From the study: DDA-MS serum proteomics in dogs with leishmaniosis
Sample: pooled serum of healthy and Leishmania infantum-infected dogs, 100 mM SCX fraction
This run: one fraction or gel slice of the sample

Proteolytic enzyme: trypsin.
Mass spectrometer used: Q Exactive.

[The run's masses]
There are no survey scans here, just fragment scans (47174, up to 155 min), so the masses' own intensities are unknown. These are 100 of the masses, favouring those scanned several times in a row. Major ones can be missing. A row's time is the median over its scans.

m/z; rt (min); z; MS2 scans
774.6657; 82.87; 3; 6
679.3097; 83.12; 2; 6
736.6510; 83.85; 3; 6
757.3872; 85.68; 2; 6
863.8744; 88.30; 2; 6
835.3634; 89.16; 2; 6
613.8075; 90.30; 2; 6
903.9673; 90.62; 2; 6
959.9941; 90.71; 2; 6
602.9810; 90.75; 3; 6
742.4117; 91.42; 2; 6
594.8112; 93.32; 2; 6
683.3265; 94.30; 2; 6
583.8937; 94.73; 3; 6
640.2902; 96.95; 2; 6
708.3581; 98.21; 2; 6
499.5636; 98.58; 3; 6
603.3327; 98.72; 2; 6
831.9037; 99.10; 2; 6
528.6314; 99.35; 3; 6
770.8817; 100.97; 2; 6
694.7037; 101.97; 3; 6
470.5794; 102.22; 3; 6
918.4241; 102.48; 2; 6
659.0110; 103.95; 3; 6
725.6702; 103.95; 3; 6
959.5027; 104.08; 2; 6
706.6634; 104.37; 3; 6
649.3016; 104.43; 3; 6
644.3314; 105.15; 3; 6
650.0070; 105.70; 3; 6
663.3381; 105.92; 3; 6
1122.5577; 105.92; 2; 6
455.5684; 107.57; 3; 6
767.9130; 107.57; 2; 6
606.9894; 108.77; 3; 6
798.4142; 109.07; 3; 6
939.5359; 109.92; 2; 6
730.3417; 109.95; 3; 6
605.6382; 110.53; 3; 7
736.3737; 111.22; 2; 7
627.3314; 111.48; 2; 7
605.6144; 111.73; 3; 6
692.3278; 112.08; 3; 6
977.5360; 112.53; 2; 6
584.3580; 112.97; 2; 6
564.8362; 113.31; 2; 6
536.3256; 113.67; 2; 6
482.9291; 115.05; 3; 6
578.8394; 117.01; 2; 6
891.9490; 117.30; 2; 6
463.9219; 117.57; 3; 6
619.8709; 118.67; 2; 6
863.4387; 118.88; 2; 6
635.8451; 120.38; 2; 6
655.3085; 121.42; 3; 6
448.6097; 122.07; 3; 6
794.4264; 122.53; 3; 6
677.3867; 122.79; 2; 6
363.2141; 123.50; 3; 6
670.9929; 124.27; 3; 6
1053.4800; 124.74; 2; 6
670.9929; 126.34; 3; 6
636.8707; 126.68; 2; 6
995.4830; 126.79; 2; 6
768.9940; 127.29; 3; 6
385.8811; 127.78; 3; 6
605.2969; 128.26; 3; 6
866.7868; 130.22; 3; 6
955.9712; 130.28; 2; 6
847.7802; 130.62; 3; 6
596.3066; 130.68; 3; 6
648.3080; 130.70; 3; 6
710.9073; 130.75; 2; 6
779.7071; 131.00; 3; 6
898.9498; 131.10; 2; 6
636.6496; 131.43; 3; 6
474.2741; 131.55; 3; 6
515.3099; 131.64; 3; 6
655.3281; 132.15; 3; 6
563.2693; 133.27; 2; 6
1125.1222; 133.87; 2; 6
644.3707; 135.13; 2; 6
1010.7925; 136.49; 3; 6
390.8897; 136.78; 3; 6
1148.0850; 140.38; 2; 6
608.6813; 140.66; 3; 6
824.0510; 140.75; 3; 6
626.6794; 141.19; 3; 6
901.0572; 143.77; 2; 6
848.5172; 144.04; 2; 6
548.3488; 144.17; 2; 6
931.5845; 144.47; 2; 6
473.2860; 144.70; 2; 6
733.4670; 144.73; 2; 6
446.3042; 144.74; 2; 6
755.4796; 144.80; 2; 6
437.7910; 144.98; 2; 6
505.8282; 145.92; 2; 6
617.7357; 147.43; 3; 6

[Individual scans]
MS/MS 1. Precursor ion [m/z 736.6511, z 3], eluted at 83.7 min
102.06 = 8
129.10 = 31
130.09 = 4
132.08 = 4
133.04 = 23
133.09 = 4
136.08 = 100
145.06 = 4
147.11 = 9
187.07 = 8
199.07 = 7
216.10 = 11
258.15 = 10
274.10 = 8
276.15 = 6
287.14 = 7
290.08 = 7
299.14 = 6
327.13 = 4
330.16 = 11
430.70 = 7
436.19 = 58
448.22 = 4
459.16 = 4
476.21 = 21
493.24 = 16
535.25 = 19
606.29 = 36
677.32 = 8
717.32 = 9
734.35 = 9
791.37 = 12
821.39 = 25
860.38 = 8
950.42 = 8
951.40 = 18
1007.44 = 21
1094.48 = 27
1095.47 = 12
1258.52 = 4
Labelled peaks:
147.11 y1
276.15 y2
436.19 y3
535.25 y4
606.29 y5
734.35 y6
821.39 y7
950.42 y8
1007.44 y9
1094.48 y10
493.24 b4
677.32 b6
791.37 b7
951.40 b8
476.21 b8^2
1258.52 b11
129.10 y1-18
130.09 y1-17
258.15 y2-18
717.32 y6-17
287.14 b5-17^2
330.16 b6-18^2
145.06 internal-SG
187.07 internal-GE
216.10 internal-SQ
274.10 internal-SGE
290.08 internal-C[Carbamidomethyl]E
299.14 internal-SNP
459.16 internal-PSNC[Carbamidomethyl]
102.06 immonium E
133.04 immonium C(cam)
136.08 immonium Y
Proposed peptides:
1. KYSNPSNC[Carbamidomethyl]YSGESQAVC[Carbamidomethyl]EK [secure]
From: Alpha-2-macroglobulin (A2M, A0A8C0PDB0)

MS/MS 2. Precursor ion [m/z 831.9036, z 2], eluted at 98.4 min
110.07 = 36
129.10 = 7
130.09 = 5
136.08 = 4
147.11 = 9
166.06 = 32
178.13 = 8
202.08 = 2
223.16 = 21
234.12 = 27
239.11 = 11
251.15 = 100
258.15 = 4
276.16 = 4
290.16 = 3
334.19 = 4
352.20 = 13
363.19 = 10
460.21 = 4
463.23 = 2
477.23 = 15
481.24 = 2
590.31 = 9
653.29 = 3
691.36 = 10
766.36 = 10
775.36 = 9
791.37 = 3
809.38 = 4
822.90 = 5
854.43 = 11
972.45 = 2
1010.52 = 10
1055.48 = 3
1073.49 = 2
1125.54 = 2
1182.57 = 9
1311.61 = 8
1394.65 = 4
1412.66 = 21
Labelled peaks:
147.11 y1
276.16 y2
363.19 y3
477.23 y4
590.31 y5
691.36 y6
854.43 y7
1010.52 y9
1125.54 y10
1182.57 y11
1311.61 y12
1412.66 y13
775.36 y14^2
251.15 b2
352.20 b3
481.24 b4
653.29 b6
809.38 b8
972.45 b9
1073.49 b10
129.10 y1-18
130.09 y1-17
258.15 y2-18
460.21 y4-17
1394.65 y13-18
766.36 y14-18^2
334.19 b3-18
463.23 b4-18
791.37 b8-18
1055.48 b10-18
223.16 a2
822.90 prec-18^2
202.08 internal-NS
239.11 internal-HT
110.07 immonium H
136.08 immonium Y
Proposed peptides:
1. LHTEGDGVYTLNSEK [secure]
From: Haptoglobin (HP, P19006)

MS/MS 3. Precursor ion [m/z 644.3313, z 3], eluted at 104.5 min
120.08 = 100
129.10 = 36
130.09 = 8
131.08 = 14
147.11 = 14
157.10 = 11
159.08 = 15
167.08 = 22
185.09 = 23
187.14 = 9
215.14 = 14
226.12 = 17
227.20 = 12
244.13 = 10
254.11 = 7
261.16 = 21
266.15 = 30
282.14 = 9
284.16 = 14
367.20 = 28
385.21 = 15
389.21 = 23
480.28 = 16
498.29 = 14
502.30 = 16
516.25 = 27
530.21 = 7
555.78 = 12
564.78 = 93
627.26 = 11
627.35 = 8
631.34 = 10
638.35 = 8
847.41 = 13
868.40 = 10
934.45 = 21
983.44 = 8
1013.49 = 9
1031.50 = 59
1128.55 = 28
Labelled peaks:
147.11 y1
261.16 y2
131.08 y2^2
389.21 y4
502.30 y5
631.34 y6
847.41 y8
934.45 y9
1031.50 y10
516.25 y10^2
1128.55 y11
564.78 y11^2
159.08 b2
129.10 y1-18
130.09 y1-17
244.13 y2-17
1013.49 y10-18
555.78 y11-18^2
638.35 b7-18
157.10 internal-SP-28
167.08 internal-SP-18
185.09 internal-SP
187.14 internal-TL-28
215.14 internal-TL
266.15 internal-PSV-18
282.14 internal-PPS
284.16 internal-PSV
385.21 internal-PSVT
498.29 internal-PSVTL
530.21 internal-PSSEE
627.26 internal-PPSSEE
120.08 immonium F
Proposed peptides:
1. ASPSVTLFPPSSEELGANK [secure]
From: Ig-like domain-containing protein (A0A8C0P0U2)

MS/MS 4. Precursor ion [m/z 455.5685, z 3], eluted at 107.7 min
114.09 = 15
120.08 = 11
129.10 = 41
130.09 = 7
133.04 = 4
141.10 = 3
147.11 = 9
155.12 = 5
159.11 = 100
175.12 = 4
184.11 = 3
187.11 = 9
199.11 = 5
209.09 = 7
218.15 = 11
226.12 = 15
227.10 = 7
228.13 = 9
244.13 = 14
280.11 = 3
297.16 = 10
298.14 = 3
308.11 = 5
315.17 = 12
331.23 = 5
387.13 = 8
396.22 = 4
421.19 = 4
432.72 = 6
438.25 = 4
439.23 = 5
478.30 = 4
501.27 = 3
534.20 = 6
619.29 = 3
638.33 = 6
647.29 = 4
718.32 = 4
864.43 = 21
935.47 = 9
Labelled peaks:
147.11 y1
218.15 y2
331.23 y3
478.30 y4
638.33 y5
864.43 y7
432.72 y7^2
935.47 y8
187.11 b2
501.27 b5
129.10 y1-18
130.09 y1-17
159.11 a2
199.11 internal-PE-28
209.09 internal-PE-18
227.10 internal-PE
244.13 internal-DK
280.11 internal-C[Carbamidomethyl]F-28
308.11 internal-C[Carbamidomethyl]F
315.17 internal-DKA
387.13 internal-PEC[Carbamidomethyl]
421.19 internal-C[Carbamidomethyl]FL
534.20 internal-PEC[Carbamidomethyl]F
647.29 internal-PEC[Carbamidomethyl]FL
718.32 internal-PEC[Carbamidomethyl]FLA
120.08 immonium F
133.04 immonium C(cam)
Proposed peptides:
1. SVDKAPEC[Carbamidomethyl]FLAK [secure]
From: Serotransferrin (INHCA, A0A8C0TKF4)

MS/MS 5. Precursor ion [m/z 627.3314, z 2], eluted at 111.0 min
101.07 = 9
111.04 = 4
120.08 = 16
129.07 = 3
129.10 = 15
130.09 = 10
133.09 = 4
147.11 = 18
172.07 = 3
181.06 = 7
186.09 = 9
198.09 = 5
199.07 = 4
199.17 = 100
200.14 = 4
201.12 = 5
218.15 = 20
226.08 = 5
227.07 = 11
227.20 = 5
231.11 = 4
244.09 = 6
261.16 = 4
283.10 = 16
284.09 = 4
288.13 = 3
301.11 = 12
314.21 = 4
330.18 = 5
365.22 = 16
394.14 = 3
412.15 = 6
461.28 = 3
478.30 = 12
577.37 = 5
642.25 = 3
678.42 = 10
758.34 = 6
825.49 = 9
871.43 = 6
Labelled peaks:
147.11 y1
218.15 y2
365.22 y3
478.30 y4
577.37 y5
678.42 y6
825.49 y7
244.09 b2
301.11 b3
129.10 y1-18
130.09 y1-17
200.14 y2-18
201.12 y2-17
461.28 y4-17
226.08 b2-18
227.07 b2-17
283.10 b3-18
284.09 b3-17
412.15 b4-17
758.34 b7-18
871.43 b8-18
101.07 a1
186.09 internal-GQ
261.16 internal-LF
314.21 internal-TVL
120.08 immonium F
Proposed peptides:
1. QDGQFTVLFAK [secure]
From: Alpha-2-HS-glycoprotein (AHSG, A0A8C0P2U0)

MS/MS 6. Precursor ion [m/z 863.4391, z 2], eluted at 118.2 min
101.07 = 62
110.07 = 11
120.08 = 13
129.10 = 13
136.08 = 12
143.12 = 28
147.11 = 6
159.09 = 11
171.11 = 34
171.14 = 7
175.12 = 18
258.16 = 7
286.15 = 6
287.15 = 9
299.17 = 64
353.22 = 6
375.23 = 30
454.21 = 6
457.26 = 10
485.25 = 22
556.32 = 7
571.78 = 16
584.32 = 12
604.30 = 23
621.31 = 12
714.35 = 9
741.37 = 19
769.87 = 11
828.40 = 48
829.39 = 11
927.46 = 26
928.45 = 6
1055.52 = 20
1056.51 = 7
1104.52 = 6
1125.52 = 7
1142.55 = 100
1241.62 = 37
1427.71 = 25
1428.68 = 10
Labelled peaks:
175.12 y1
1142.55 y11
571.78 y11^2
1241.62 y12
621.31 y12^2
1427.71 y13
714.35 y13^2
171.11 b2
299.17 b3
485.25 b4
584.32 b5
258.16 y2-18
1125.52 y11-17
769.87 y14-17^2
143.12 a2
457.26 a4
556.32 a5
286.15 internal-WV
101.07 immonium Q
136.08 immonium Y
159.09 immonium W
Proposed peptides:
1. GLQWVTYISNGGSSTR [uncertain]
From: Ig-like domain-containing protein (A0A8P0SSP8), if the peptide is right

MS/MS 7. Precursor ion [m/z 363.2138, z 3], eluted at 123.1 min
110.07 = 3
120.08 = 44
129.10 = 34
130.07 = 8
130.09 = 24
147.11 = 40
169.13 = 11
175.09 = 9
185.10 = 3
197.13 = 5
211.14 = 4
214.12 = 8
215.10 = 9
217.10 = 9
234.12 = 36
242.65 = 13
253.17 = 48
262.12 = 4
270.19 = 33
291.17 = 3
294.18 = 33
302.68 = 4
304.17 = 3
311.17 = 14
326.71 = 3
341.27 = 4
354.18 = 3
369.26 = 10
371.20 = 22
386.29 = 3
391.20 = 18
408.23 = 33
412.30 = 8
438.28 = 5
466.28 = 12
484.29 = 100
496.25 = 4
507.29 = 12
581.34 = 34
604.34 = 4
Labelled peaks:
147.11 y1
294.18 y2
408.23 y3
507.29 y4
604.34 y5
302.68 y5^2
270.19 b2
369.26 b3
484.29 b4
242.65 b4^2
581.34 b5
291.17 b5^2
129.10 y1-18
130.09 y1-17
391.20 y3-17
253.17 b2-17
466.28 b4-18
341.27 a3
169.13 internal-PV-28
197.13 internal-PV
214.12 internal-VN
215.10 internal-VD
234.12 internal-NF-28
262.12 internal-NF
311.17 internal-PVN
371.20 internal-RVD
120.08 immonium F
Proposed peptides:
1. LRVDPVNFK [secure]
From: Hemoglobin subunit alpha (HBA, P60529) (or a close relative)

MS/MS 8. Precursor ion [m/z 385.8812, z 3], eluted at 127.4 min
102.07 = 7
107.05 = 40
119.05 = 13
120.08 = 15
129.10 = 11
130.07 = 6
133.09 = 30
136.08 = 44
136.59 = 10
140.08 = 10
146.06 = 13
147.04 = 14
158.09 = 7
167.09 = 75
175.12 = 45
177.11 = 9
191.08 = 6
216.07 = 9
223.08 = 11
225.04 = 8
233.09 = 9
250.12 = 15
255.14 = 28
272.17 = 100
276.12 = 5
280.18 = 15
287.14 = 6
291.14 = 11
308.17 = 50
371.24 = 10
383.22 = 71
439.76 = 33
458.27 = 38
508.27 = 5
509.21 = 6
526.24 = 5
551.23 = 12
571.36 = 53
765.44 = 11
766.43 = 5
Labelled peaks:
175.12 y1
272.17 y2
136.59 y2^2
371.24 y3
458.27 y4
571.36 y5
765.44 y6
383.22 y6^2
439.76 y7^2
158.09 y1-17
255.14 y2-17
250.12 a2
280.18 internal-LH[Carbamidomethyl]-28
308.17 internal-LH[Carbamidomethyl]
136.08 immonium Y
Proposed peptides:
1. NYLH[Carbamidomethyl]LSVPR [probable]
From: Complement C3 (C3, A0A8C0NYP3)

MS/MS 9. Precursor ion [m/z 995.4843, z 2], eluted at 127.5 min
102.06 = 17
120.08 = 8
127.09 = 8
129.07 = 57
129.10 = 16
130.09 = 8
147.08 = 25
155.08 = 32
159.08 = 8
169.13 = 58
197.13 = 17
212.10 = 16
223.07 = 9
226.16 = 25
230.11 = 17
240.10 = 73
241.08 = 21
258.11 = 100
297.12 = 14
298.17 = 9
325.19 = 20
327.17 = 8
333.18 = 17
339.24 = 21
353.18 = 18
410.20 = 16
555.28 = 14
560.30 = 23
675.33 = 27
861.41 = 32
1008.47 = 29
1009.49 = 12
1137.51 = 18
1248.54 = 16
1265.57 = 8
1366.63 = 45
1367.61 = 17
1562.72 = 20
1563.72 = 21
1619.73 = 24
Labelled peaks:
333.18 y2
560.30 y4
675.33 y5
861.41 y6
1008.47 y7
1137.51 y8
1265.57 y9
1366.63 y10
1562.72 y12
258.11 b2
129.10 y1-18
130.09 y1-17
1248.54 y9-17
240.10 b2-18
241.08 b2-17
353.18 b3-18
410.20 b4-18
102.06 a1
230.11 a2
127.09 internal-GP-28
155.08 internal-GP
169.13 internal-PV-28
197.13 internal-PV
298.17 internal-PVT
555.28 internal-PVTQE
120.08 immonium F
1563.72 y12 isotope
Proposed peptides:
1. EQIGPVTQEFWDNLE[Carbamidomethyl]K [uncertain]
2. EQLGPVTQEFWDNLE[Carbamidomethyl]K [outside chance]
Leucine and isoleucine cannot be told apart here.
From: Apolipoprotein A-I (APOA1, P02648), if the peptide is right

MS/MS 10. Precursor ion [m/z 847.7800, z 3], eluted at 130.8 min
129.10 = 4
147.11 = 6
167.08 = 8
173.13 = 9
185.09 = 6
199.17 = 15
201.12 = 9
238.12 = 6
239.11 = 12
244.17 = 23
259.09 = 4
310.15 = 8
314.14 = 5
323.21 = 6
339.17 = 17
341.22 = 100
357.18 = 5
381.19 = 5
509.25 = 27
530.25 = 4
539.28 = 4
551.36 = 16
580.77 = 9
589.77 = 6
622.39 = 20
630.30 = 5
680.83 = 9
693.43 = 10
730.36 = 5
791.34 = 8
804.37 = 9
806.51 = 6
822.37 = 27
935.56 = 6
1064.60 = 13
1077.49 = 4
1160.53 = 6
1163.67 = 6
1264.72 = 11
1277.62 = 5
Labelled peaks:
147.11 y1
244.17 y2
341.22 y3
551.36 y5
622.39 y6
693.43 y7
806.51 y8
935.56 y9
1064.60 y10
1163.67 y11
1264.72 y12
239.11 b2
310.15 b3
381.19 b4
509.25 b6
822.37 b9
1077.49 b12
589.77 b13^2
1277.62 b14
129.10 y1-18
323.21 y3-18
804.37 b9-18
530.25 b12-18^2
1160.53 b13-18
580.77 b13-18^2
630.30 b14-18^2
680.83 b15-18^2
730.36 b16-18^2
167.08 internal-PS-18
173.13 internal-TV-28
185.09 internal-PS
201.12 internal-TV
259.09 internal-EE
314.14 internal-PSE
357.18 internal-PSAT
Proposed peptides:
1. THAAGAPSEPSATVTVEELAAPLPPK [secure]
From: Alpha-1-B glycoprotein (A1BG, A0A8I3MIF9)

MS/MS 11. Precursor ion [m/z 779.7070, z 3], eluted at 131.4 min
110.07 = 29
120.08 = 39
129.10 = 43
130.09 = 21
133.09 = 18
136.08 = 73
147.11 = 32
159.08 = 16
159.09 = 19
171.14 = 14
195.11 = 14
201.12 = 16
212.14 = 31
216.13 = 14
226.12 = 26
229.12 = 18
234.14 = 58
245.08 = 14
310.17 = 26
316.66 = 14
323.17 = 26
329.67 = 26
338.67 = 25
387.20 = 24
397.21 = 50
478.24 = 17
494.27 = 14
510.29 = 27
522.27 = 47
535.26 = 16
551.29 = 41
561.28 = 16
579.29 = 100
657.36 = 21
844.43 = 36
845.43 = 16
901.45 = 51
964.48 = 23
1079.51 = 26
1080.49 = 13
Labelled peaks:
147.11 y1
234.14 y2
397.21 y3
510.29 y4
657.36 y5
964.48 y8
1079.51 y9
478.24 b3
579.29 b4
338.67 b5^2
387.20 b6^2
901.45 b7
129.10 y1-18
130.09 y1-17
216.13 y2-18
561.28 b4-18
329.67 b5-18^2
195.11 internal-PP
201.12 internal-LD-28
226.12 internal-PQ
229.12 internal-LD
245.08 internal-DE
323.17 internal-PPQ
120.08 immonium F
136.08 immonium Y
Proposed peptides:
1. [Carbamidomethyl]-YRTTPPQLDEDGSYFLYSK [favoured]
From: Ig-like domain-containing protein (A0A8C0Q6U1), if the peptide is right

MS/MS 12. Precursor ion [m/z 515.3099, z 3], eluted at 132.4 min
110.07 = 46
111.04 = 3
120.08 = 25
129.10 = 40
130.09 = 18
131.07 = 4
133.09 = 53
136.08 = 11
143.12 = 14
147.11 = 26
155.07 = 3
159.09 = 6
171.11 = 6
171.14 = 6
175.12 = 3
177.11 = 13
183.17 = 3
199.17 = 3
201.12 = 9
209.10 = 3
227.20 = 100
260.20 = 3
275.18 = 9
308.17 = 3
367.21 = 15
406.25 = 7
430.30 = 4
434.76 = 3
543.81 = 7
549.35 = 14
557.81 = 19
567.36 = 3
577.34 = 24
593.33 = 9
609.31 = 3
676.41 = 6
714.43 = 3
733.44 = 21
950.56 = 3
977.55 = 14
Labelled peaks:
147.11 y1
260.20 y2
430.30 y4
567.36 y5
714.43 y6
406.25 y7^2
434.76 y8^2
367.21 b3
577.34 b5
676.41 b6
733.44 b7
977.55 b9
557.81 b10^2
593.33 b11^2
129.10 y1-18
130.09 y1-17
549.35 a5
143.12 internal-AV-28
171.11 internal-AV
209.10 internal-HA
308.17 internal-HAV
110.07 immonium H
120.08 immonium F
Proposed peptides:
1. [Gln->pyro-Glu]-QVRPIVGPFHAVLK [secure]
From: Fibulin-1 (FBLN1, A0A8P0P8W2)

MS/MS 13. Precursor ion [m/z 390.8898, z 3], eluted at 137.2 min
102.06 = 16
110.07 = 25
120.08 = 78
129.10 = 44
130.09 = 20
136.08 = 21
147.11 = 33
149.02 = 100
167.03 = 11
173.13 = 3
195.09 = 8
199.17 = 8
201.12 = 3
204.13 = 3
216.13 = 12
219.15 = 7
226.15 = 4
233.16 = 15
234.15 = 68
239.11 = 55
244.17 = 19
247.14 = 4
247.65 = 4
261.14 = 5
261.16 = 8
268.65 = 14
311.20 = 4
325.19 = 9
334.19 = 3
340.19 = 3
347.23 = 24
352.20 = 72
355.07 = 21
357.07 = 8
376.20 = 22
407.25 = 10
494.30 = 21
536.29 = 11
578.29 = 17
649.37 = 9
Labelled peaks:
147.11 y1
234.15 y2
347.23 y3
494.30 y4
247.65 y4^2
239.11 b2
352.20 b3
578.29 b5
129.10 y1-18
130.09 y1-17
216.13 y2-18
334.19 b3-18
173.13 internal-LS-28
201.12 internal-LS
219.15 internal-VF-28
233.16 internal-FL-28
247.14 internal-VF
261.16 internal-FL
340.19 internal-LPE
102.06 immonium E
110.07 immonium H
120.08 immonium F
Proposed peptides:
1. THLPEVFLSK [secure]
From: Vitamin D-binding protein (GC, A0A8P0TJY2)

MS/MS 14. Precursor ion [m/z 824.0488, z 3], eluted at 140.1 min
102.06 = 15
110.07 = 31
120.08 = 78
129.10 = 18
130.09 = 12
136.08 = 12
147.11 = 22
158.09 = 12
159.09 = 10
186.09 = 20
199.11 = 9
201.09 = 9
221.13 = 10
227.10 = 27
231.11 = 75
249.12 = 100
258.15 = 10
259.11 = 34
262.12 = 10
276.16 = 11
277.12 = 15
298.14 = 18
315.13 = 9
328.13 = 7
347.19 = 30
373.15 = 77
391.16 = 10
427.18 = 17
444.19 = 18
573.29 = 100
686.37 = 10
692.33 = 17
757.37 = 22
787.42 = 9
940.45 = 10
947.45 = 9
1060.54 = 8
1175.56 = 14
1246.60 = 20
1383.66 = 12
Labelled peaks:
147.11 y1
276.16 y2
347.19 y3
573.29 y5
686.37 y6
787.42 y7
947.45 y8
1060.54 y9
1175.56 y10
1246.60 y11
1383.66 y12
692.33 y12^2
940.45 y16^2
277.12 b2
391.16 b3
129.10 y1-18
130.09 y1-17
258.15 y2-18
259.11 b2-18
373.15 b3-18
444.19 b4-18
102.06 a1
249.12 a2
158.09 internal-NA-28
186.09 internal-NA
199.11 internal-PE-28
201.09 internal-AE
227.10 internal-PE
262.12 internal-FN
298.14 internal-PEA
315.13 internal-NAE
427.18 internal-PEAE
110.07 immonium H
120.08 immonium F
Proposed peptides:
1. EFNAETFTFHADLC[Carbamidomethyl]TLPEAEK [secure]
From: Albumin (ALB, P49822)

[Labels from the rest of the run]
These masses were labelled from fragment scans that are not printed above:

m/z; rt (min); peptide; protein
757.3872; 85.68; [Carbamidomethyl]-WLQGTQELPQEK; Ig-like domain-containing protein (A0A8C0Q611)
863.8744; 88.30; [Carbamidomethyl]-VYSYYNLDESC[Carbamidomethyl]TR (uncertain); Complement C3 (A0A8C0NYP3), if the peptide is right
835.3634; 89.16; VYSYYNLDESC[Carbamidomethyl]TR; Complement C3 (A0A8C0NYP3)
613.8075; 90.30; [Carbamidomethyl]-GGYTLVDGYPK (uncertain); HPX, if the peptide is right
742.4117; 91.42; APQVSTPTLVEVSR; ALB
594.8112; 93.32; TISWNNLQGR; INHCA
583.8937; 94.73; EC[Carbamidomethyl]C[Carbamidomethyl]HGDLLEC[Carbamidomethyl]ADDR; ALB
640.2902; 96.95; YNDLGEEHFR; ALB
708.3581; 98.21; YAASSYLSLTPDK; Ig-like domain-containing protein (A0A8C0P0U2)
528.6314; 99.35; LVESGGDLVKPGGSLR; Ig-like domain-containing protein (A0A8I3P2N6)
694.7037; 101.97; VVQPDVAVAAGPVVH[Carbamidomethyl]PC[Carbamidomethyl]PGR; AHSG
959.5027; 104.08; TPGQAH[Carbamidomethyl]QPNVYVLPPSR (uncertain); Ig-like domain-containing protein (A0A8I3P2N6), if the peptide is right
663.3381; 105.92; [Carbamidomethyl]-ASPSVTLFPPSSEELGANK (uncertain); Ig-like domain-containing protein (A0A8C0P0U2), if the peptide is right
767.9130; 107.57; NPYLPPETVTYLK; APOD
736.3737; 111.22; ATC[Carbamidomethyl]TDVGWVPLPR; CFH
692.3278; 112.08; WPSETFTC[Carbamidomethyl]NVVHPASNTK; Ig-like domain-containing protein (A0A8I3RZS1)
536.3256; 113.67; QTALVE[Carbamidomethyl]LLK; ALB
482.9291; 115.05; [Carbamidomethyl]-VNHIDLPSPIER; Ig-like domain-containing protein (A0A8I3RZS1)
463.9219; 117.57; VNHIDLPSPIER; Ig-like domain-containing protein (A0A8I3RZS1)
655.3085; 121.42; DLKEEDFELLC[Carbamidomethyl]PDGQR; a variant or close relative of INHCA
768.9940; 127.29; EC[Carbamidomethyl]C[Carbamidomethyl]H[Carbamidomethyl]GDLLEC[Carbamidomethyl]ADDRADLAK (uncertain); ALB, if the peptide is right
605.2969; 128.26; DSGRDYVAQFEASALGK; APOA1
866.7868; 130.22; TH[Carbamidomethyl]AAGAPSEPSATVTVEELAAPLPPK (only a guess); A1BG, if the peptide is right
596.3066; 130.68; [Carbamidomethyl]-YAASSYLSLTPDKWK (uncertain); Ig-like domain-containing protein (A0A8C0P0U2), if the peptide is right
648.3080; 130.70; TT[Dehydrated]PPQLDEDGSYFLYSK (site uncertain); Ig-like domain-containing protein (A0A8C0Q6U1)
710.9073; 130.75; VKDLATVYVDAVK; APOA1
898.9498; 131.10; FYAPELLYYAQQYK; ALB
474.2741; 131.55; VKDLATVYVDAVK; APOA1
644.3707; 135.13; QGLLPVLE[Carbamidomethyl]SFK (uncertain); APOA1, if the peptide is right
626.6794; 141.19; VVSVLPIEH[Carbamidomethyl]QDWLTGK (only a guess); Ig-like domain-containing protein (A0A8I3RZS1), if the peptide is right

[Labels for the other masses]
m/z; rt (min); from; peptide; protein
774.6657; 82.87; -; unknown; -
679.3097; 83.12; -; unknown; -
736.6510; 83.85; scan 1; KYSNPSNC[Carbamidomethyl]YSGESQAVC[Carbamidomethyl]EK; A2M
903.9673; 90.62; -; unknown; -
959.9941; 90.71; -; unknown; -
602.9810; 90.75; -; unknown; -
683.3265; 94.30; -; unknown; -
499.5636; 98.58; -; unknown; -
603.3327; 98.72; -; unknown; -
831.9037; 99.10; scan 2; LHTEGDGVYTLNSEK; HP
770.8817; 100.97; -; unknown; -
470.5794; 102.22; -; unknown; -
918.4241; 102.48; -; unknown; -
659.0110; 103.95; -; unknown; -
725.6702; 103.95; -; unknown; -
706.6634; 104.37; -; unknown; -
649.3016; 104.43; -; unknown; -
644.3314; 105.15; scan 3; ASPSVTLFPPSSEELGANK; Ig-like domain-containing protein (A0A8C0P0U2)
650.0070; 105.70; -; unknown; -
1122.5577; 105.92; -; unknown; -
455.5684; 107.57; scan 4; SVDKAPEC[Carbamidomethyl]FLAK; INHCA
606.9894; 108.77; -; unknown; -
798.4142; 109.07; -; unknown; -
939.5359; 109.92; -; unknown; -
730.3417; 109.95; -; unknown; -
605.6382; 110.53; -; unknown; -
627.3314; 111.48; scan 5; QDGQFTVLFAK; AHSG
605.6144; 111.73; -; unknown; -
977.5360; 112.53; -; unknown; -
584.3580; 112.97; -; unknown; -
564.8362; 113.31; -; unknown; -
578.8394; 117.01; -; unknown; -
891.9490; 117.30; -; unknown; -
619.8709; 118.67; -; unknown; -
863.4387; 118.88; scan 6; GLQWVTYISNGGSSTR (only a guess); Ig-like domain-containing protein (A0A8P0SSP8), if the peptide is right
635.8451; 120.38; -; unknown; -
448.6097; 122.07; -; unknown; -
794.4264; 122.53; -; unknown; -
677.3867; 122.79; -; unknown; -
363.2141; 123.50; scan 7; LRVDPVNFK; HBA (or a close relative)
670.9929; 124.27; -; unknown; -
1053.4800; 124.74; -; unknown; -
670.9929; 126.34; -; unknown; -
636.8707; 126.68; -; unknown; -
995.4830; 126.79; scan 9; EQIGPVTQEFWDNLE[Carbamidomethyl]K (only a guess); APOA1, if the peptide is right
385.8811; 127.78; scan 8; NYLH[Carbamidomethyl]LSVPR; Complement C3 (A0A8C0NYP3)
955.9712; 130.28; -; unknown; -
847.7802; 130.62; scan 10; THAAGAPSEPSATVTVEELAAPLPPK; A1BG
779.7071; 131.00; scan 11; [Carbamidomethyl]-YRTTPPQLDEDGSYFLYSK (uncertain); Ig-like domain-containing protein (A0A8C0Q6U1), if the peptide is right
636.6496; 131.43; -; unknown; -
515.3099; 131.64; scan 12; [Gln->pyro-Glu]-QVRPIVGPFHAVLK; FBLN1
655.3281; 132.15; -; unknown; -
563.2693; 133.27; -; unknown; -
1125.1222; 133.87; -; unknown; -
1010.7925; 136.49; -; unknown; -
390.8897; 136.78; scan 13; THLPEVFLSK; Vitamin D-binding protein (A0A8P0TJY2)
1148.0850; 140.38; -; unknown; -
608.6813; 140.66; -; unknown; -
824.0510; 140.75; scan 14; EFNAETFTFHADLC[Carbamidomethyl]TLPEAEK; ALB
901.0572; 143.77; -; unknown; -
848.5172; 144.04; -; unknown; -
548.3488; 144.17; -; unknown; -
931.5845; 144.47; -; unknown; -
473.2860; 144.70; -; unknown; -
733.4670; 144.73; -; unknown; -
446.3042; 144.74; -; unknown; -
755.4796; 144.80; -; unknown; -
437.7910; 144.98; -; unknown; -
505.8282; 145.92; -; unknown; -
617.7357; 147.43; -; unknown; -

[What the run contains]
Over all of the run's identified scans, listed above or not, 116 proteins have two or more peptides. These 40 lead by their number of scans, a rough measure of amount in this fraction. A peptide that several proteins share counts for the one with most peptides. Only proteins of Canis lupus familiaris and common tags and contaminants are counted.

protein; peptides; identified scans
Albumin (ALB, P49822); 65; 1025
Ig-like domain-containing protein (A0A8C0Q6U1); 20; 835
Apolipoprotein A-I (APOA1, P02648); 37; 339
Ig-like domain-containing protein (A0A8I3P2N6); 33; 268
Complement C3 (C3, A0A8C0NYP3); 44; 259
Serotransferrin (INHCA, A0A8C0TKF4); 43; 226
Ig-like domain-containing protein (A0A8C0P0U2); 19; 165
Fibronectin (FN1, Q28275); 39; 145
Hemopexin (HPX, A0A8C0T7L3); 13; 113
Complement C3 (C3, Q2UVX4, Bos taurus), a common contaminant; 3; 99
Apolipoprotein A-I (APOA1, P15497, Bos taurus), a common contaminant; 3; 99
Alpha-2-macroglobulin (A2M, A0A8C0PDB0); 24; 92
Haptoglobin (HP, P19006); 11; 86
Pregnancy zone protein-like (LOC611458, A0A8P0NTM6); 29; 84
Beta-2-glycoprotein 1 (APOH, P33703); 12; 81
Vitamin D-binding protein (GC, A0A8P0TJY2); 9; 81
Plasminogen (PLG, A0A8C0N481); 20; 76
Ig-like domain-containing protein (A0A8I3RZS1); 7; 73
Complement factor H (CFH, A0A8C0S2A6); 21; 71
Complement component 4 binding protein alpha (LOC100855476, A0A8C0YYV5); 14; 65
Ig-like domain-containing protein (A0A8C0Q5S7); 10; 65
Ig-like domain-containing protein (A0A8I3RZV0); 2; 65
Tubulin beta chain (TUBB4A, A0A8C0P3P6); 3; 61
Hemoglobin subunit beta (HBB, P60524); 7; 54
Protein disulfide-isomerase (P4HB, A0A8C0RUF5); 2; 52
Alpha-1-B glycoprotein (A1BG, A0A8I3MIF9); 9; 51
Thiol proteinase inhibitor (A0A8C0SVC3); 9; 47
Alpha-2-HS-glycoprotein (AHSG, A0A8C0P2U0); 7; 47
Fibrinogen gamma chain (FGG, A0A8P0TNR1); 9; 41
Complement factor B (CFB, A0A8C0RS56); 11; 37
C4a anaphylatoxin (LOC481722, A0A8P0PB17); 14; 36
Prothrombin (F2, A0A8C0SEK6); 15; 35
Fibrinogen alpha chain (FGA, A0A8I3NBI4); 9; 35
Complement C5 (C5, A0A8I3NVC1); 13; 32
Hemoglobin subunit alpha (HBA, P60529); 3; 31
Inter-alpha-trypsin inhibitor heavy chain 4 (ITIH4, A0A8C0M760); 12; 30
Antithrombin-III (A0A8C0M2D1); 6; 29
Apolipoprotein E (APOE, P18649); 7; 28
Clusterin (CLU, P25473); 6; 27
Apolipoprotein B (APOB, A0A8I3S4D1); 18; 24